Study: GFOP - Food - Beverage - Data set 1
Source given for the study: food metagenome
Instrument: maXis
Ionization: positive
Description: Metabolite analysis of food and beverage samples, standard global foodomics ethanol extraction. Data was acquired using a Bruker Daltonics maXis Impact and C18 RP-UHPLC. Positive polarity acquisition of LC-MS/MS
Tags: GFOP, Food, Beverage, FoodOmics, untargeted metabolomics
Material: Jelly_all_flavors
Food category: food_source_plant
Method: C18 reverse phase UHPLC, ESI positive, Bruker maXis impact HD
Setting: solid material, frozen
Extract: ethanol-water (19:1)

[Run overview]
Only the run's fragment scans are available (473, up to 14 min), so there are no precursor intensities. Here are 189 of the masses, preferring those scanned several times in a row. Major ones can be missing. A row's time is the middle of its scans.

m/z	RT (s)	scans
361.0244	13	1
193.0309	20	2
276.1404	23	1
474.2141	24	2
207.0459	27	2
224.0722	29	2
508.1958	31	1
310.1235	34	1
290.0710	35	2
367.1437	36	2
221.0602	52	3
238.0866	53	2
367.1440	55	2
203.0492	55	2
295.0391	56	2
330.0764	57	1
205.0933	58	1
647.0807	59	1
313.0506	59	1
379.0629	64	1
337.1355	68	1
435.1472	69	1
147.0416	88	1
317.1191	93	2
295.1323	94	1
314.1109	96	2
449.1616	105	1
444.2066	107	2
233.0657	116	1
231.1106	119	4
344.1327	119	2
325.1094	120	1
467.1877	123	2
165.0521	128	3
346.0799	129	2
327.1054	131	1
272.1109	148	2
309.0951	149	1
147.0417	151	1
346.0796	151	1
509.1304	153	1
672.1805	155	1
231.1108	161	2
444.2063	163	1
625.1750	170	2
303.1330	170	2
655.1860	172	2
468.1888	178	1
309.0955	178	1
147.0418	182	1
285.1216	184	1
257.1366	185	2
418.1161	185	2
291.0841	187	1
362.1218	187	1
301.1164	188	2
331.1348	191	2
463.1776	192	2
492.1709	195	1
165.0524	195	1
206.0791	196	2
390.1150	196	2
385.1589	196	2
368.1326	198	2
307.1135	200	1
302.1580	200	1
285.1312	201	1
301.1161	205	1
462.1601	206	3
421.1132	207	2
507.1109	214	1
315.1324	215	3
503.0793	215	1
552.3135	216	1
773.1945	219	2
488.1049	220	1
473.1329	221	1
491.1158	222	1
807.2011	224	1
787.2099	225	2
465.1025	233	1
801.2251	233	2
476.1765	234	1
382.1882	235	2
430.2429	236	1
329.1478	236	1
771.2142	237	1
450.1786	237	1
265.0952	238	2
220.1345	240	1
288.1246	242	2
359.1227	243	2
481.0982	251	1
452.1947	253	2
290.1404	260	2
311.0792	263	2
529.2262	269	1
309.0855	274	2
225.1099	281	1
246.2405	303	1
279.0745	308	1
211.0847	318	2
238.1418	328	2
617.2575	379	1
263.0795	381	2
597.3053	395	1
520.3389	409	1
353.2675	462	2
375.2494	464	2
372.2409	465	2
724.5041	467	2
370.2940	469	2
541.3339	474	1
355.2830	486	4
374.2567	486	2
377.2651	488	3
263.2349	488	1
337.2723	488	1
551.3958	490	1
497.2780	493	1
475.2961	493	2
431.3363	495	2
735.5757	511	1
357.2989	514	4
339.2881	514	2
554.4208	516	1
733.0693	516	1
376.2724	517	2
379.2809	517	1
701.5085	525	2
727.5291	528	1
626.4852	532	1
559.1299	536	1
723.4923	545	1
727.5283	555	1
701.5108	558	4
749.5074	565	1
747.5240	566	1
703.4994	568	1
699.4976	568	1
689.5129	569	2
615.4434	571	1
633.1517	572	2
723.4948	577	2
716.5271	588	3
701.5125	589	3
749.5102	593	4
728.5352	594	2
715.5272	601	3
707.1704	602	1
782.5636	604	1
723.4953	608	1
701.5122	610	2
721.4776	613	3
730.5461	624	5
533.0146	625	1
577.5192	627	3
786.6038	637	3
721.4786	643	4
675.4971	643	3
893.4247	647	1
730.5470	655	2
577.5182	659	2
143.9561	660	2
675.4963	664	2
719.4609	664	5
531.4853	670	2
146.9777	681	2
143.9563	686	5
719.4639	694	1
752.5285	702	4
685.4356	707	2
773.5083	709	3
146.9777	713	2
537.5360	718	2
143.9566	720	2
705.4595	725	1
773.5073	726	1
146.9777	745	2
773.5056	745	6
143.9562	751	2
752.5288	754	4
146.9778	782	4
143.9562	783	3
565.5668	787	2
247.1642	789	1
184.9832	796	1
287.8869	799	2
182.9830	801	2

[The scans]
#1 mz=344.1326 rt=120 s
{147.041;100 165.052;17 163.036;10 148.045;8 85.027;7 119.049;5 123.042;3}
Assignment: Tentatively Coumaroyl Hexoside, O=C(C=Cc1ccc(O)cc1)OC1OC(CO)C(O)C(O)C1O or a related isomer (C15H18O8, [M+NH4]+). Likely class: Cinnamic acids and derivatives.
Annotated peaks: 165.052 C9H9O3+ (C6H13NO5 lost); 163.036 C9H7O3+ (C6H15NO5 lost); 147.041 C9H7O2+ (C6H15NO6 lost); 119.049 C8H7O+; 85.027 C4H5O2+

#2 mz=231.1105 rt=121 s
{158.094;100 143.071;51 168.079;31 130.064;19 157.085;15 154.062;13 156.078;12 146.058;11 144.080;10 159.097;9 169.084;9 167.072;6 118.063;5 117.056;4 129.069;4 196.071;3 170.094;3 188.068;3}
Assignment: [M+H]+, C13H14N2O2, c12[nH]c3ccccc3c1CC(C(=O)O)NC2C, Tetrahydroharman-3-carboxylic acid [level 2] Isomers are not excluded. Belongs to Harmala alkaloids.
Annotated peaks: 188.068 C11H10NO2+ (C2H5N lost); 170.094 C12H12N+ (CH3NO2 lost); 168.079 C12H10N+ (CH5NO2 lost); 158.094 C11H12N+ (C2H3NO2 lost); 156.078 C11H10N+ (C2H5NO2 lost); 154.062 C11H8N+ (C2H7NO2 lost); 146.058 C9H8NO+ (C4H7NO lost); 144.080 C10H10N+ (C3H5NO2 lost); 130.064 C9H8N+ indolylmethyl (quinolinium); 118.063 C8H8N+ (C5H7NO2 lost)

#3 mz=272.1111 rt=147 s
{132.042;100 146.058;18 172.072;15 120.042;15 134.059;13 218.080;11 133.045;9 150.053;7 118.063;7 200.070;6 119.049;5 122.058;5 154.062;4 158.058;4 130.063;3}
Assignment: [M+H]+ of C12H17NO6; best candidate, uncertain: O=C(O)c1ccccc1NCC(O)C(O)C(O)CO. Likely class: Benzene and substituted derivatives.
Possible structures for C12H17NO6 [M+H]+ (probability): 0.69 O=C(O)c1ccccc1NCC(O)C(O)C(O)CO; 0.31 not listed
Annotated peaks: 218.080 C12H12NO3+ (3 H2O lost); 200.070 C12H10NO2+; 172.072 C11H10NO+; 158.058 C10H8NO+; 154.062 C11H8N+; 150.053 C8H8NO2+ (C4H10O4 lost); 146.058 C9H8NO+; 134.059 C8H8NO+ (C4H10O5 lost); 132.042 C8H6NO+; 122.058 C7H8NO+ (C5H10O5 lost); 120.042 C7H6NO+ (C5H12O5 lost); 119.049 C8H7O+ (C4H11NO5 lost); 118.063 C8H8N+ (C4H10O6 lost)

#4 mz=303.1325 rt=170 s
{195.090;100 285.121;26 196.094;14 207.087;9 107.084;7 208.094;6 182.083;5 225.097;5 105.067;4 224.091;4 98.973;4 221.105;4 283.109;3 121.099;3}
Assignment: [M+H]+ of C16H18N2O4; best candidate, uncertain: Aspergillspin B, OCC(O)C(O)CC(O)c1nccc2c1[nH]c1ccccc12. Likely class: Harmala alkaloids.
Possible structures for C16H18N2O4 [M+H]+ (probability): 0.62 Aspergillspin B, OCC(O)C(O)CC(O)c1nccc2c1[nH]c1ccccc12; 0.38 not listed
Annotated peaks: 285.121 C16H17N2O3+ (H2O lost); 208.094 C11H14NO3+ (C5H5NO lost); 195.090 C13H11N2+ (C3H8O4 lost); 107.084 C8H11+ (C8H8N2O4 lost)

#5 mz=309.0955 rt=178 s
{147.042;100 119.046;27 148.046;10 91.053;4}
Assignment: Tentatively O=C(C=Cc1ccc(O)cc1)OC1C(O)OC(CO)C(O)C1O or a related isomer (C15H18O8, [M+H-H2O]+). Likely class: Cinnamic acids and derivatives.
Annotated peaks: 147.042 C9H7O2+ (C6H10O5 lost); 91.053 C7H7+

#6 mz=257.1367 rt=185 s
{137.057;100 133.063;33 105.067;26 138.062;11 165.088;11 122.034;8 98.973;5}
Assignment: [M+H]+ of C13H20O5; best candidate, uncertain: 2-[4-(3-Hydroxypropyl)-2-methoxyphenoxy]-1,3-propanediol, COc1cc(CCCO)ccc1OC(CO)CO.
Possible structures for C13H20O5 [M+H]+ (probability): 0.63 2-[4-(3-Hydroxypropyl)-2-methoxyphenoxy]-1,3-propanediol, COc1cc(CCCO)ccc1OC(CO)CO; 0.37 not listed
Annotated peaks: 165.088 C10H13O2+ (C3H8O3 lost); 137.057 C8H9O2+ (C5H12O3 lost); 133.063 C9H9O+; 105.067 C8H9+ (C5H12O5 lost)

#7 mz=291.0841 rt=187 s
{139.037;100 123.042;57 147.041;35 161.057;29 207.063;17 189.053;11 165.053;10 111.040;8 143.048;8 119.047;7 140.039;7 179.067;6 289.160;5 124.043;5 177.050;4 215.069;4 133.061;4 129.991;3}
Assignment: C15H14O6, seen as [M+H]+. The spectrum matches epicatechin, Oc1cc(O)c2c(c1)OC(c1ccc(O)c(O)c1)C(O)C2 (MSI level 2). Ambiguous: 3`,4,4`,5,7-Pentahydroxyflavan (Oc1cc(O)c2c(c1)OC(c1ccc(O)c(O)c1)CC2O) fits too. Compound class: Phenylpropanoids and polyketides / Flavonoids.
Annotated peaks: 207.063 C11H11O4+ (C4H4O2 lost); 189.053 C11H9O3+ (C4H6O3 lost); 179.067 C10H11O3+ (C5H4O3 lost); 165.053 C9H9O3+ (C6H6O3 lost); 161.057 C10H9O2+ (C5H6O4 lost); 147.041 C9H7O2+ (C6H8O4 lost); 143.048 C10H7O+ (C5H8O5 lost); 139.037 C7H7O3+ (C8H8O3 lost); 123.042 C7H7O2+ (C8H8O4 lost); 119.047 C8H7O+ (C7H8O5 lost)

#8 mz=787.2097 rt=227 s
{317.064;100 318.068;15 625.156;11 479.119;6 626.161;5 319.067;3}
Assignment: Tentatively Petunidin 3-(6''-p-coumarylglucoside)-5-glucoside, COc1cc(-c2[o+]c3cc(O)cc(OC4OC(CO)C(O)C(O)C4O)c3cc2OC2OC(COC(=O)C=Cc3ccc(O)cc3)C(O)C(O)C2O)cc(O)c1O or a related isomer (C37H39O19, [M]+). Likely class: Flavonoids.
Possible structures for C37H39O19 [M]+ (probability): 0.29 Petunidin 3-(6''-p-coumarylglucoside)-5-glucoside, COc1cc(-c2[o+]c3cc(O)cc(OC4OC(CO)C(O)C(O)C4O)c3cc2OC2OC(COC(=O)C=Cc3ccc(O)cc3)C(O)C(O)C2O)cc(O)c1O; 0.07 COc1cc(-c2[o+]c3cc(O)cc(OC4OC(CO)C(O)C(O)C4O)c3cc2OC2OC(CO)C(OC(=O)C=Cc3ccc(O)cc3)C(O)C2O)cc(O)c1O; 0.64 not listed
Annotated peaks: 479.119 C15H27O17+; 317.064 C16H13O7+

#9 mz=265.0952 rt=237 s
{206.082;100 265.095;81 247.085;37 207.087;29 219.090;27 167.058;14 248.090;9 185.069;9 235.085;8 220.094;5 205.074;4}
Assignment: Likely Perlolyrine, OCc1ccc(-c2nccc3c2[nH]c2ccccc23)o1 (C16H12N2O2, [M+H]+).
Possible structures for C16H12N2O2 [M+H]+ (probability): 0.74 Perlolyrine, OCc1ccc(-c2nccc3c2[nH]c2ccccc23)o1; 0.26 not listed
Annotated peaks: 265.095 C16H13N2O2+ (precursor); 247.085 C16H11N2O+ (H2O lost); 235.085 C15H11N2O+ (CH2O lost); 219.090 C15H11N2+ (CH2O2 lost); 205.074 C14H9N2+ (C2H4O2 lost); 185.069 C11H9N2O+ (C5H4O lost); 167.058 C11H7N2+ (piece *c1nccc2c1[nH]c1ccccc12)

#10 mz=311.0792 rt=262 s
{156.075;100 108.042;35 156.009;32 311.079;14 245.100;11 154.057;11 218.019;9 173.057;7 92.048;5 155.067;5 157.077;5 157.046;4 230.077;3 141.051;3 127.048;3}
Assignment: Likely Sulfadimethoxine, COc1cc(NS(=O)(=O)c2ccc(N)cc2)nc(OC)n1 (C12H14N4O4S, [M+H]+). Likely class: Benzene and substituted derivatives.
Possible structures for C12H14N4O4S [M+H]+ (probability): 0.78 Sulfadimethoxine, COc1cc(NS(=O)(=O)c2ccc(N)cc2)nc(OC)n1; 0.09 sulphamoprine, COc1cc(OC)nc(NS(=O)(=O)c2ccc(N)cc2)n1; 0.05 Sulfadoxine, COc1ncnc(NS(=O)(=O)c2ccc(N)cc2)c1OC; 0.08 not listed
Annotated peaks: 311.079 C12H15N4O4S+ (precursor); 245.100 C12H13N4O2+ (H2O2S lost); 156.075 C6H10N3O2+ (piece *Nc1cc(OC)nc(OC)n1); 156.009 C6H6NO2S+ (piece *S(=O)(=O)c1ccc(N)cc1); 92.048 C6H6N+ (piece *c1ccc(N)cc1)

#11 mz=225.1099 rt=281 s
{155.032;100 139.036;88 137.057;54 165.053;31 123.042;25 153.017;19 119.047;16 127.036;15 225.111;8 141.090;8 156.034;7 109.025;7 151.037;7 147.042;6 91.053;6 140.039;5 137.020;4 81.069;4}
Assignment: [M+H]+ of C12H16O4; best candidate, uncertain: 2,4,6-trihydroxyphenylhexan-1-one, CCCCCC(=O)c1c(O)cc(O)cc1O. Likely class: Organooxygen compounds.
Possible structures for C12H16O4 [M+H]+ (probability): 0.62 2,4,6-trihydroxyphenylhexan-1-one, CCCCCC(=O)c1c(O)cc(O)cc1O; 0.38 not listed
Annotated peaks: 225.111 C12H17O4+ (precursor); 165.053 C9H9O3+ (C3H8O lost); 155.032 C7H7O4+ (C5H10 lost); 153.017 C7H5O4+ (C5H12 lost); 151.037 C8H7O3+ (C4H10O lost); 147.042 C9H7O2+; 141.090 C8H13O2+ (C4H4O2 lost); 139.036 C7H7O3+ (C5H10O lost); 137.057 C8H9O2+ (C4H8O2 lost); 127.036 C6H7O3+ (C6H10O lost); 123.042 C7H7O2+ (C5H10O2 lost); 119.047 C8H7O+ (C4H10O3 lost); 91.053 C7H7+ (C5H10O4 lost); 81.069 C6H9+ (C6H8O4 lost)

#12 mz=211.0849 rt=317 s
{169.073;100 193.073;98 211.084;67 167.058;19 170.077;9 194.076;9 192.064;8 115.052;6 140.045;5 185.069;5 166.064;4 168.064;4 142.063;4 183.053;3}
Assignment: C13H10N2O, seen as [M+H]+. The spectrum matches 1-acetyl beta carboline, CC(=O)c1nccc2c1[nH]c1ccccc12 (MSI level 2). No standard was run, so an isomer is possible. Belongs to Alkaloids and derivatives > Harmala alkaloids.
Annotated peaks: 211.084 C13H11N2O+ (precursor); 193.073 C13H9N2+ (H2O lost); 185.069 C11H9N2O+ (C2H2 lost); 169.073 C11H9N2+ (C2H2O lost); 167.058 C11H7N2+ (C2H4O lost); 166.064 C12H8N+ (CH3NO lost); 142.063 C10H8N+ (C3H3NO lost)

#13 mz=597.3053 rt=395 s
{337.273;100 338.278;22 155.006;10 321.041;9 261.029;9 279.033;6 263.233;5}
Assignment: A weak lead: LPI 18:2, C27H49O12P, [M+H]+.
Annotated peaks: 337.273 C21H37O3+; 263.233 C18H31O+

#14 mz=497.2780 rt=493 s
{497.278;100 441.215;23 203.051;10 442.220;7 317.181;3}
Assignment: [M+Na]+ of C28H43O4P; best candidate, uncertain: bis(2,4-ditert-butylphenyl) hydrogen phosphate, CC(C)(C)c1ccc(OP(=O)(O)Oc2ccc(C(C)(C)C)cc2C(C)(C)C)c(C(C)(C)C)c1. Likely class: Organic phosphoric acids and derivatives. This ion alone may not settle the call.
Annotated peaks: 497.278 C28H43NaO4P+ (precursor); 441.215 C24H35NaO4P+ (C4H8 lost)

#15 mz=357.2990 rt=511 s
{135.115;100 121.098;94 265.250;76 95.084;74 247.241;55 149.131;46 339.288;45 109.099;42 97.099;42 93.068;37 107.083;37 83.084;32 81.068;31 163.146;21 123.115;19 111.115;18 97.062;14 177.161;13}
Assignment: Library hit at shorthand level: MG 18:1 | C21H40O4 | [M+H]+. Compound class: monoacylglycerol.
Annotated peaks: 339.288 C21H39O3+ (H2O lost); 265.250 C18H33O+ (C3H8O3 lost); 247.241 C18H31+; 177.161 C13H21+; 163.146 C12H19+; 149.131 C11H17+; 135.115 C10H15+; 123.115 C9H15+; 121.098 C9H13+; 111.115 C8H15+; 109.099 C8H13+; 107.083 C8H11+; 97.099 C7H13+; 95.084 C7H11+; 93.068 C7H9+; 83.084 C6H11+; 81.068 C6H9+

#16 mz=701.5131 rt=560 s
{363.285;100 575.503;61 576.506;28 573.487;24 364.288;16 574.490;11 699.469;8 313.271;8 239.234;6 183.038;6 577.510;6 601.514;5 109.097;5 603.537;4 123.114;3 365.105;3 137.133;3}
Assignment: Tentatively 1-palmitoyl-2-linoleoyl-glycero-3-phosphoethanol, CCCCCC=CCC=CCCCCCCCC(=O)OC(COC(=O)CCCCCCCCCCCCCCC)COP(=O)(O)OCC or a related isomer (C39H73O8P, [M+H]+).
Possible structures for C39H73O8P [M+H]+ (probability): 0.33 1-palmitoyl-2-linoleoyl-glycero-3-phosphoethanol, CCCCCC=CCC=CCCCCCCCC(=O)OC(COC(=O)CCCCCCCCCCCCCCC)COP(=O)(O)OCC; 0.10 CCCCCC=CCC=CCCCCCCCC(=O)OCC(COP(=O)(O)OCC)OC(=O)CCCCCCCCCCCCCCC; 0.04 CCCCCC=CCC=CCCCCCCCCCC(=O)OC(COC(=O)CCCCCCCCCCCCC)COP(=O)(O)OCC; 0.53 not listed
Annotated peaks: 601.514 C39H69O4+; 575.503 C37H67O4+ (C2H7O4P lost); 573.487 C37H65O4+; 363.285 C23H39O3+; 313.271 C19H37O3+; 239.234 C16H31O+; 183.038 C5H12O5P+

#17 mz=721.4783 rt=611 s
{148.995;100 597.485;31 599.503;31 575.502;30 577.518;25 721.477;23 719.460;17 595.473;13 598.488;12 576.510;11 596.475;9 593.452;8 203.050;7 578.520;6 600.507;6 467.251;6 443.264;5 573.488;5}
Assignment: [M+Na]+ of C39H71O8P; probably CCC=CCC=CCC=CCCCCCCCC(=O)OC(COC(=O)CCCCCCCCCCCCCCC)COP(=O)(O)OCC or a near isomer. Likely class: Glycerophospholipids.
Possible structures for C39H71O8P [M+Na]+ (probability): 0.31 CCC=CCC=CCC=CCCCCCCCC(=O)OC(COC(=O)CCCCCCCCCCCCCCC)COP(=O)(O)OCC; 0.04 CCCC=CCC=CCCCCCCCC(=O)OC(COC(=O)CCCCCCCC=CCCCCCCCC)COP(=O)(O)OCC; 0.03 CCC=CCC=CCC=CCCCCCCCCCC(=O)OC(COC(=O)CCCCCCCCCCCCC)COP(=O)(O)OCC; 0.62 not listed
Annotated peaks: 721.477 C39H71NaO8P+ (precursor); 597.485 C37H66NaO4+ (C2H5O4P lost); 577.518 C37H69O4+ (C2H2NaO4P lost); 575.502 C37H67O4+ (C2H4NaO4P lost); 148.995 C2H7NaO4P+

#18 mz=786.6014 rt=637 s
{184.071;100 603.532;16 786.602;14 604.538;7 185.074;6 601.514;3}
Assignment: phosphatidylcholine; PC 36:2; C44H84NO8P; [M+H]+.
Annotated peaks: 603.532 C39H71O4+ (C5H14NO4P lost); 184.071 C5H15NO4P+

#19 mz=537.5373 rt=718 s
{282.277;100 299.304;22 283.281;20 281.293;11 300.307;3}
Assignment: Tentatively N-[2-(hexadecanoylamino)ethyl]hexadecanamide, CCCCCCCCCCCCCCCC(=O)NCCNC(=O)CCCCCCCCCCCCCCC or a related isomer (C34H68N2O2, [M+H]+). Likely class: Fatty Acyls.
Annotated peaks: 299.304 C18H39N2O+; 282.277 C18H36NO+; 281.293 C18H37N2+

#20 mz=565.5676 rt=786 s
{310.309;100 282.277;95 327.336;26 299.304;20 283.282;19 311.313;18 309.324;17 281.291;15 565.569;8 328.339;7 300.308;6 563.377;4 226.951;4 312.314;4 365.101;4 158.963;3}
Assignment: Tentatively N-[2-(hexadecanoylamino)ethyl]octadecanamide, CCCCCCCCCCCCCCCCCC(=O)NCCNC(=O)CCCCCCCCCCCCCCC or a related isomer (C36H72N2O2, [M+H]+). A better scan would help confirm this.
Annotated peaks: 327.336 C20H43N2O+; 310.309 C20H40NO+; 309.324 C20H41N2+; 299.304 C18H39N2O+; 282.277 C18H36NO+; 281.291 C18H37N2+

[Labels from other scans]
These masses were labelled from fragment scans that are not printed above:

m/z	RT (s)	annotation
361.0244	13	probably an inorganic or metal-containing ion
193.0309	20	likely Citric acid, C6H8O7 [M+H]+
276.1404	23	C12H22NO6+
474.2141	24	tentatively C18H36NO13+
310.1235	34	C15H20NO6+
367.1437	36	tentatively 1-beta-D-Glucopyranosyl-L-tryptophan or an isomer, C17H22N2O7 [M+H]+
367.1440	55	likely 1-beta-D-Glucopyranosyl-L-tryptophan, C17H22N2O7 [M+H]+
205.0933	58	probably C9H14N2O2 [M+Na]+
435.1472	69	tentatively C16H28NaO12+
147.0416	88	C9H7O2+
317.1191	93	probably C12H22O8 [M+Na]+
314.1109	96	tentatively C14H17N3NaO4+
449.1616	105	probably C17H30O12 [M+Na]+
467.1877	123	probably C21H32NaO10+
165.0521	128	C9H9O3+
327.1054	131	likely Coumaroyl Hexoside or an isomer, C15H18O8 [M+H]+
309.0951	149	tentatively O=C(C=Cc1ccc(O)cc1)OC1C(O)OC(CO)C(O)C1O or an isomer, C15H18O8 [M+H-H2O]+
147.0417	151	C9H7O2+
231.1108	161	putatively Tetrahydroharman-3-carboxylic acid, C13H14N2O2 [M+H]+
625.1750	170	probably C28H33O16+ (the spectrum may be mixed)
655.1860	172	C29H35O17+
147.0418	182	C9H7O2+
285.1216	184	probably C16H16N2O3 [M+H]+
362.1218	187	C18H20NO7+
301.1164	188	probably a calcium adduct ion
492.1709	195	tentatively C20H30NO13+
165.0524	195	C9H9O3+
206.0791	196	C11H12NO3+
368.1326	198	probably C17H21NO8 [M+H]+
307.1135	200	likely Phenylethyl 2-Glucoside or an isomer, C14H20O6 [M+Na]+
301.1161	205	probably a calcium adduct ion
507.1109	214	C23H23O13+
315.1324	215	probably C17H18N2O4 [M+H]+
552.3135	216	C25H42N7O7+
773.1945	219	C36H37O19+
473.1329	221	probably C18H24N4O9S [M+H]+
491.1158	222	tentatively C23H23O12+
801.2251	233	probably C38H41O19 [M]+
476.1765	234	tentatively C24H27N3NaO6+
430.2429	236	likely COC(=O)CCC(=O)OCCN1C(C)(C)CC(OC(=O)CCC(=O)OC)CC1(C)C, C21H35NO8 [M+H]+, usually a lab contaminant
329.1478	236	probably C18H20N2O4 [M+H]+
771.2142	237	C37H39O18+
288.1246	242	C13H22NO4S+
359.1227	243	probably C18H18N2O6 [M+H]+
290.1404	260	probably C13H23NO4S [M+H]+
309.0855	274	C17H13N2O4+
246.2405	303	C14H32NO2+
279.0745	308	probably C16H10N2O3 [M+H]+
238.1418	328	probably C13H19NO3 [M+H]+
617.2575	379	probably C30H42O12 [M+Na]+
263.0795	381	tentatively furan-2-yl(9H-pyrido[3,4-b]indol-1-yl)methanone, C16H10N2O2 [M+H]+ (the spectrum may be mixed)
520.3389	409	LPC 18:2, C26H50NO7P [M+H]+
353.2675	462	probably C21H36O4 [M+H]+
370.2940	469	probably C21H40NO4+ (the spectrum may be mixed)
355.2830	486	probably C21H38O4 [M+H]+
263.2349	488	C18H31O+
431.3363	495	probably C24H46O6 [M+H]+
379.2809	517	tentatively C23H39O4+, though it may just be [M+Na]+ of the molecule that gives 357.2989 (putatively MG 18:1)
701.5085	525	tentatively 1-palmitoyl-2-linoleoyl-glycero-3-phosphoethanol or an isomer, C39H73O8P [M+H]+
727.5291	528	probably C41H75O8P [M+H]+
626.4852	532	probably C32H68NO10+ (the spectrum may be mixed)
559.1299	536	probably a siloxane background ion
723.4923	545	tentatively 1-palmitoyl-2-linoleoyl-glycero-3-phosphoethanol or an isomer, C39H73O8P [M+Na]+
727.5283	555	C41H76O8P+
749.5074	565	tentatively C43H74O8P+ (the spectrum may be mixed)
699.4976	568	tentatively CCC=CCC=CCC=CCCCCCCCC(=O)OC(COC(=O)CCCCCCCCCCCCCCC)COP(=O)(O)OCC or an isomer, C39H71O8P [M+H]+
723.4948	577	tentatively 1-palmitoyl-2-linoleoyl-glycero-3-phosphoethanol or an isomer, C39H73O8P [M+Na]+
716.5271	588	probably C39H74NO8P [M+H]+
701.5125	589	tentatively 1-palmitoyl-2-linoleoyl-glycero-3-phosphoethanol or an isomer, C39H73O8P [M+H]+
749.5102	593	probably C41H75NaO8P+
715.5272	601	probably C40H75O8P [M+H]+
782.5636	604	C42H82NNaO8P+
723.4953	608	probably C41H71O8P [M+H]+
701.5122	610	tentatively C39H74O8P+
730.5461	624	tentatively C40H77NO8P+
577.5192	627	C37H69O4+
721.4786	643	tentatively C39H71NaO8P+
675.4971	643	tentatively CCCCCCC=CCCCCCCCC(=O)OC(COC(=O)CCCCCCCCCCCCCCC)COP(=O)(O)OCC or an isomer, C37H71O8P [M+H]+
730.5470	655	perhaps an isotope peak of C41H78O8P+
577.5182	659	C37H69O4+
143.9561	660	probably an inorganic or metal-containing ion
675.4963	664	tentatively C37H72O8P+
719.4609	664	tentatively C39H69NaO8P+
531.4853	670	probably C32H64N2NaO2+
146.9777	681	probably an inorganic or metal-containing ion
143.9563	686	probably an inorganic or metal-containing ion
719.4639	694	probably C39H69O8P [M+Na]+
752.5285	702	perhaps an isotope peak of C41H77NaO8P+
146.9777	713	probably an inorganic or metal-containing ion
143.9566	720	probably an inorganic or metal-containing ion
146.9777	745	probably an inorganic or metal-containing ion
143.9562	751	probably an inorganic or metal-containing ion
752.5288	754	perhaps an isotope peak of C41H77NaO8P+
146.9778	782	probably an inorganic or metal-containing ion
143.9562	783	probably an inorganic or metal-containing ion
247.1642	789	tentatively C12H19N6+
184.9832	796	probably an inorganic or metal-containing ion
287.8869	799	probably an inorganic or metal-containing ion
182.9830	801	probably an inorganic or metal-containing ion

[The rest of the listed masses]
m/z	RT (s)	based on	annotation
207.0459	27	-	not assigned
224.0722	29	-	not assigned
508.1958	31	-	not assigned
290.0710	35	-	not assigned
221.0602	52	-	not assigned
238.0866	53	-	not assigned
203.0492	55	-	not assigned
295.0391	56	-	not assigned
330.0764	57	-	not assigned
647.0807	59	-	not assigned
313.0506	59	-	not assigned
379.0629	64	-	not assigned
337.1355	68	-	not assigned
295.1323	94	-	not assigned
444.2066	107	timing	probably [M+NH4]+ of the molecule that gives 449.1616 (C17H30O12)
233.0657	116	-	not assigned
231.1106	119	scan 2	putatively Tetrahydroharman-3-carboxylic acid, C13H14N2O2 [M+H]+
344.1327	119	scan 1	tentatively Coumaroyl Hexoside or an isomer, C15H18O8 [M+NH4]+
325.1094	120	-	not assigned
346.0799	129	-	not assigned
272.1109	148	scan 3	tentatively O=C(O)c1ccccc1NCC(O)C(O)C(O)CO, C12H17NO6 [M+H]+
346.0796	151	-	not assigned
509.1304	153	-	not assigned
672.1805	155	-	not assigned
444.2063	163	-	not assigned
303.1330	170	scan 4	tentatively Aspergillspin B, C16H18N2O4 [M+H]+
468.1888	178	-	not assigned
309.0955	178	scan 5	tentatively O=C(C=Cc1ccc(O)cc1)OC1C(O)OC(CO)C(O)C1O or an isomer, C15H18O8 [M+H-H2O]+
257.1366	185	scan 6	tentatively 2-[4-(3-Hydroxypropyl)-2-methoxyphenoxy]-1,3-propanediol, C13H20O5 [M+H]+
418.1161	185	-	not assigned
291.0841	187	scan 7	putatively epicatechin or an isomer, C15H14O6 [M+H]+
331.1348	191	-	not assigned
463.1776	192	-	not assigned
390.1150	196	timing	probably [M+Na]+ of the molecule that gives 368.1326 (C17H21NO8)
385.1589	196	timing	probably [M+NH4]+ of the molecule that gives 368.1326 (C17H21NO8)
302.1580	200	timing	probably [M+NH4]+ of the molecule that gives 307.1135 (likely Phenylethyl 2-Glucoside or an isomer)
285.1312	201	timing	probably [M+H]+ of the molecule that gives 307.1135 (likely Phenylethyl 2-Glucoside or an isomer)
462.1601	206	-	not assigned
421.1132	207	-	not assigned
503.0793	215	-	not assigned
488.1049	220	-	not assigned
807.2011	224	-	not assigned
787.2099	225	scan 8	tentatively Petunidin 3-(6''-p-coumarylglucoside)-5-glucoside or an isomer, C37H39O19 [M]+
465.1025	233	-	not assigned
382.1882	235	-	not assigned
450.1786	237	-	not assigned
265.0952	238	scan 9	likely Perlolyrine, C16H12N2O2 [M+H]+
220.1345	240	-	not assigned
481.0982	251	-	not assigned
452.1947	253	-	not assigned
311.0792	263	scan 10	likely Sulfadimethoxine, C12H14N4O4S [M+H]+, often an added standard
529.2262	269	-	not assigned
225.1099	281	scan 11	tentatively 2,4,6-trihydroxyphenylhexan-1-one, C12H16O4 [M+H]+
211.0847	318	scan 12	putatively 1-acetyl beta carboline, C13H10N2O [M+H]+
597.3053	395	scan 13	tentatively LPI 18:2, C27H49O12P [M+H]+
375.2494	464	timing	probably [M+Na]+ of the molecule that gives 353.2675 (C21H36O4)
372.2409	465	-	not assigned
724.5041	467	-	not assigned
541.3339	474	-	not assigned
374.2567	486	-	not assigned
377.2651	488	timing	probably [M+Na]+ of the molecule that gives 355.2830 (C21H38O4)
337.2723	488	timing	probably [M+H-H2O]+ of the molecule that gives 355.2830 (C21H38O4)
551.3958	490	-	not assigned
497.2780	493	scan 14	tentatively bis(2,4-ditert-butylphenyl) hydrogen phosphate, C28H43O4P [M+Na]+, usually a lab contaminant
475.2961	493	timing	probably [M+H]+ of the molecule that gives 497.2780 (C28H43O4P), usually a lab contaminant
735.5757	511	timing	probably [2M+Na]+ of the molecule that gives 357.2989 (putatively MG 18:1)
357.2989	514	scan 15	putatively MG 18:1, C21H40O4 [M+H]+
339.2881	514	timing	probably [M+H-H2O]+ of the molecule that gives 357.2989 (putatively MG 18:1)
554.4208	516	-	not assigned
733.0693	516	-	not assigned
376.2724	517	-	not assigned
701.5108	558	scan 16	tentatively 1-palmitoyl-2-linoleoyl-glycero-3-phosphoethanol or an isomer, C39H73O8P [M+H]+
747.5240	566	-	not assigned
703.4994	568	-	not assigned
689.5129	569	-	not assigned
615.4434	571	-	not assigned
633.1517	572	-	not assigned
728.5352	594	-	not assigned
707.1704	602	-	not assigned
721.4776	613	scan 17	likely CCC=CCC=CCC=CCCCCCCCC(=O)OC(COC(=O)CCCCCCCCCCCCCCC)COP(=O)(O)OCC or an isomer, C39H71O8P [M+Na]+
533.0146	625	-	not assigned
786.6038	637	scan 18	PC 36:2, C44H84NO8P [M+H]+
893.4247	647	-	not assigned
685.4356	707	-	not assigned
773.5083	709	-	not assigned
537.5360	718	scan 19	tentatively N-[2-(hexadecanoylamino)ethyl]hexadecanamide or an isomer, C34H68N2O2 [M+H]+, usually a lab contaminant
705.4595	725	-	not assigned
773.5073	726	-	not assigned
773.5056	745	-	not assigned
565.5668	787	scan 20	tentatively N-[2-(hexadecanoylamino)ethyl]octadecanamide or an isomer, C36H72N2O2 [M+H]+, usually a lab contaminant

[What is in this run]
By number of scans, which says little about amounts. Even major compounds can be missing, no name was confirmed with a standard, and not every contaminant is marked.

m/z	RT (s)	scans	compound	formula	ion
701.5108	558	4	tentatively 1-palmitoyl-2-linoleoyl-glycero-3-phosphoethanol or an isomer	C39H73O8P	[M+H]+
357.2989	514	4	putatively MG 18:1	C21H40O4	[M+H]+
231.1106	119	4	putatively Tetrahydroharman-3-carboxylic acid	C13H14N2O2	[M+H]+
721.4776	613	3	likely CCC=CCC=CCC=CCCCCCCCC(=O)OC(COC(=O)CCCCCCCCCCCCCCC)COP(=O)(O)OCC or an isomer	C39H71O8P	[M+Na]+
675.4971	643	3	tentatively CCCCCCC=CCCCCCCCC(=O)OC(COC(=O)CCCCCCCCCCCCCCC)COP(=O)(O)OCC or an isomer	C37H71O8P	[M+H]+
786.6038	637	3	PC 36:2	C44H84NO8P	[M+H]+
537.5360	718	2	tentatively N-[2-(hexadecanoylamino)ethyl]hexadecanamide or an isomer, usually a lab contaminant	C34H68N2O2	[M+H]+
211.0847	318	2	putatively 1-acetyl beta carboline	C13H10N2O	[M+H]+
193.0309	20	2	likely Citric acid	C6H8O7	[M+H]+
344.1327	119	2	tentatively Coumaroyl Hexoside or an isomer	C15H18O8	[M+NH4]+
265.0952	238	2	likely Perlolyrine	C16H12N2O2	[M+H]+
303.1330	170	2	tentatively Aspergillspin B	C16H18N2O4	[M+H]+
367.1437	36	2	tentatively 1-beta-D-Glucopyranosyl-L-tryptophan or an isomer	C17H22N2O7	[M+H]+
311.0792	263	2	likely Sulfadimethoxine, often an added standard	C12H14N4O4S	[M+H]+
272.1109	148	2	tentatively O=C(O)c1ccccc1NCC(O)C(O)C(O)CO	C12H17NO6	[M+H]+
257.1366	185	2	tentatively 2-[4-(3-Hydroxypropyl)-2-methoxyphenoxy]-1,3-propanediol	C13H20O5	[M+H]+
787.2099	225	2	tentatively Petunidin 3-(6''-p-coumarylglucoside)-5-glucoside or an isomer	C37H39O19	[M]+
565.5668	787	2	tentatively N-[2-(hexadecanoylamino)ethyl]octadecanamide or an isomer, usually a lab contaminant	C36H72N2O2	[M+H]+
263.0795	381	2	tentatively furan-2-yl(9H-pyrido[3,4-b]indol-1-yl)methanone (the spectrum may be mixed)	C16H10N2O2	[M+H]+
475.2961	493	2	tentatively bis(2,4-ditert-butylphenyl) hydrogen phosphate, usually a lab contaminant	C28H43O4P	probably [M+H]+
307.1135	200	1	likely Phenylethyl 2-Glucoside or an isomer	C14H20O6	[M+Na]+
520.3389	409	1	LPC 18:2	C26H50NO7P	[M+H]+
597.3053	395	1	tentatively LPI 18:2	C27H49O12P	[M+H]+
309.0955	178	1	tentatively O=C(C=Cc1ccc(O)cc1)OC1C(O)OC(CO)C(O)C1O or an isomer	C15H18O8	[M+H-H2O]+
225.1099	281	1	tentatively 2,4,6-trihydroxyphenylhexan-1-one	C12H16O4	[M+H]+
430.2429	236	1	likely COC(=O)CCC(=O)OCCN1C(C)(C)CC(OC(=O)CCC(=O)OC)CC1(C)C, usually a lab contaminant	C21H35NO8	[M+H]+
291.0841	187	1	putatively epicatechin or an isomer	C15H14O6	[M+H]+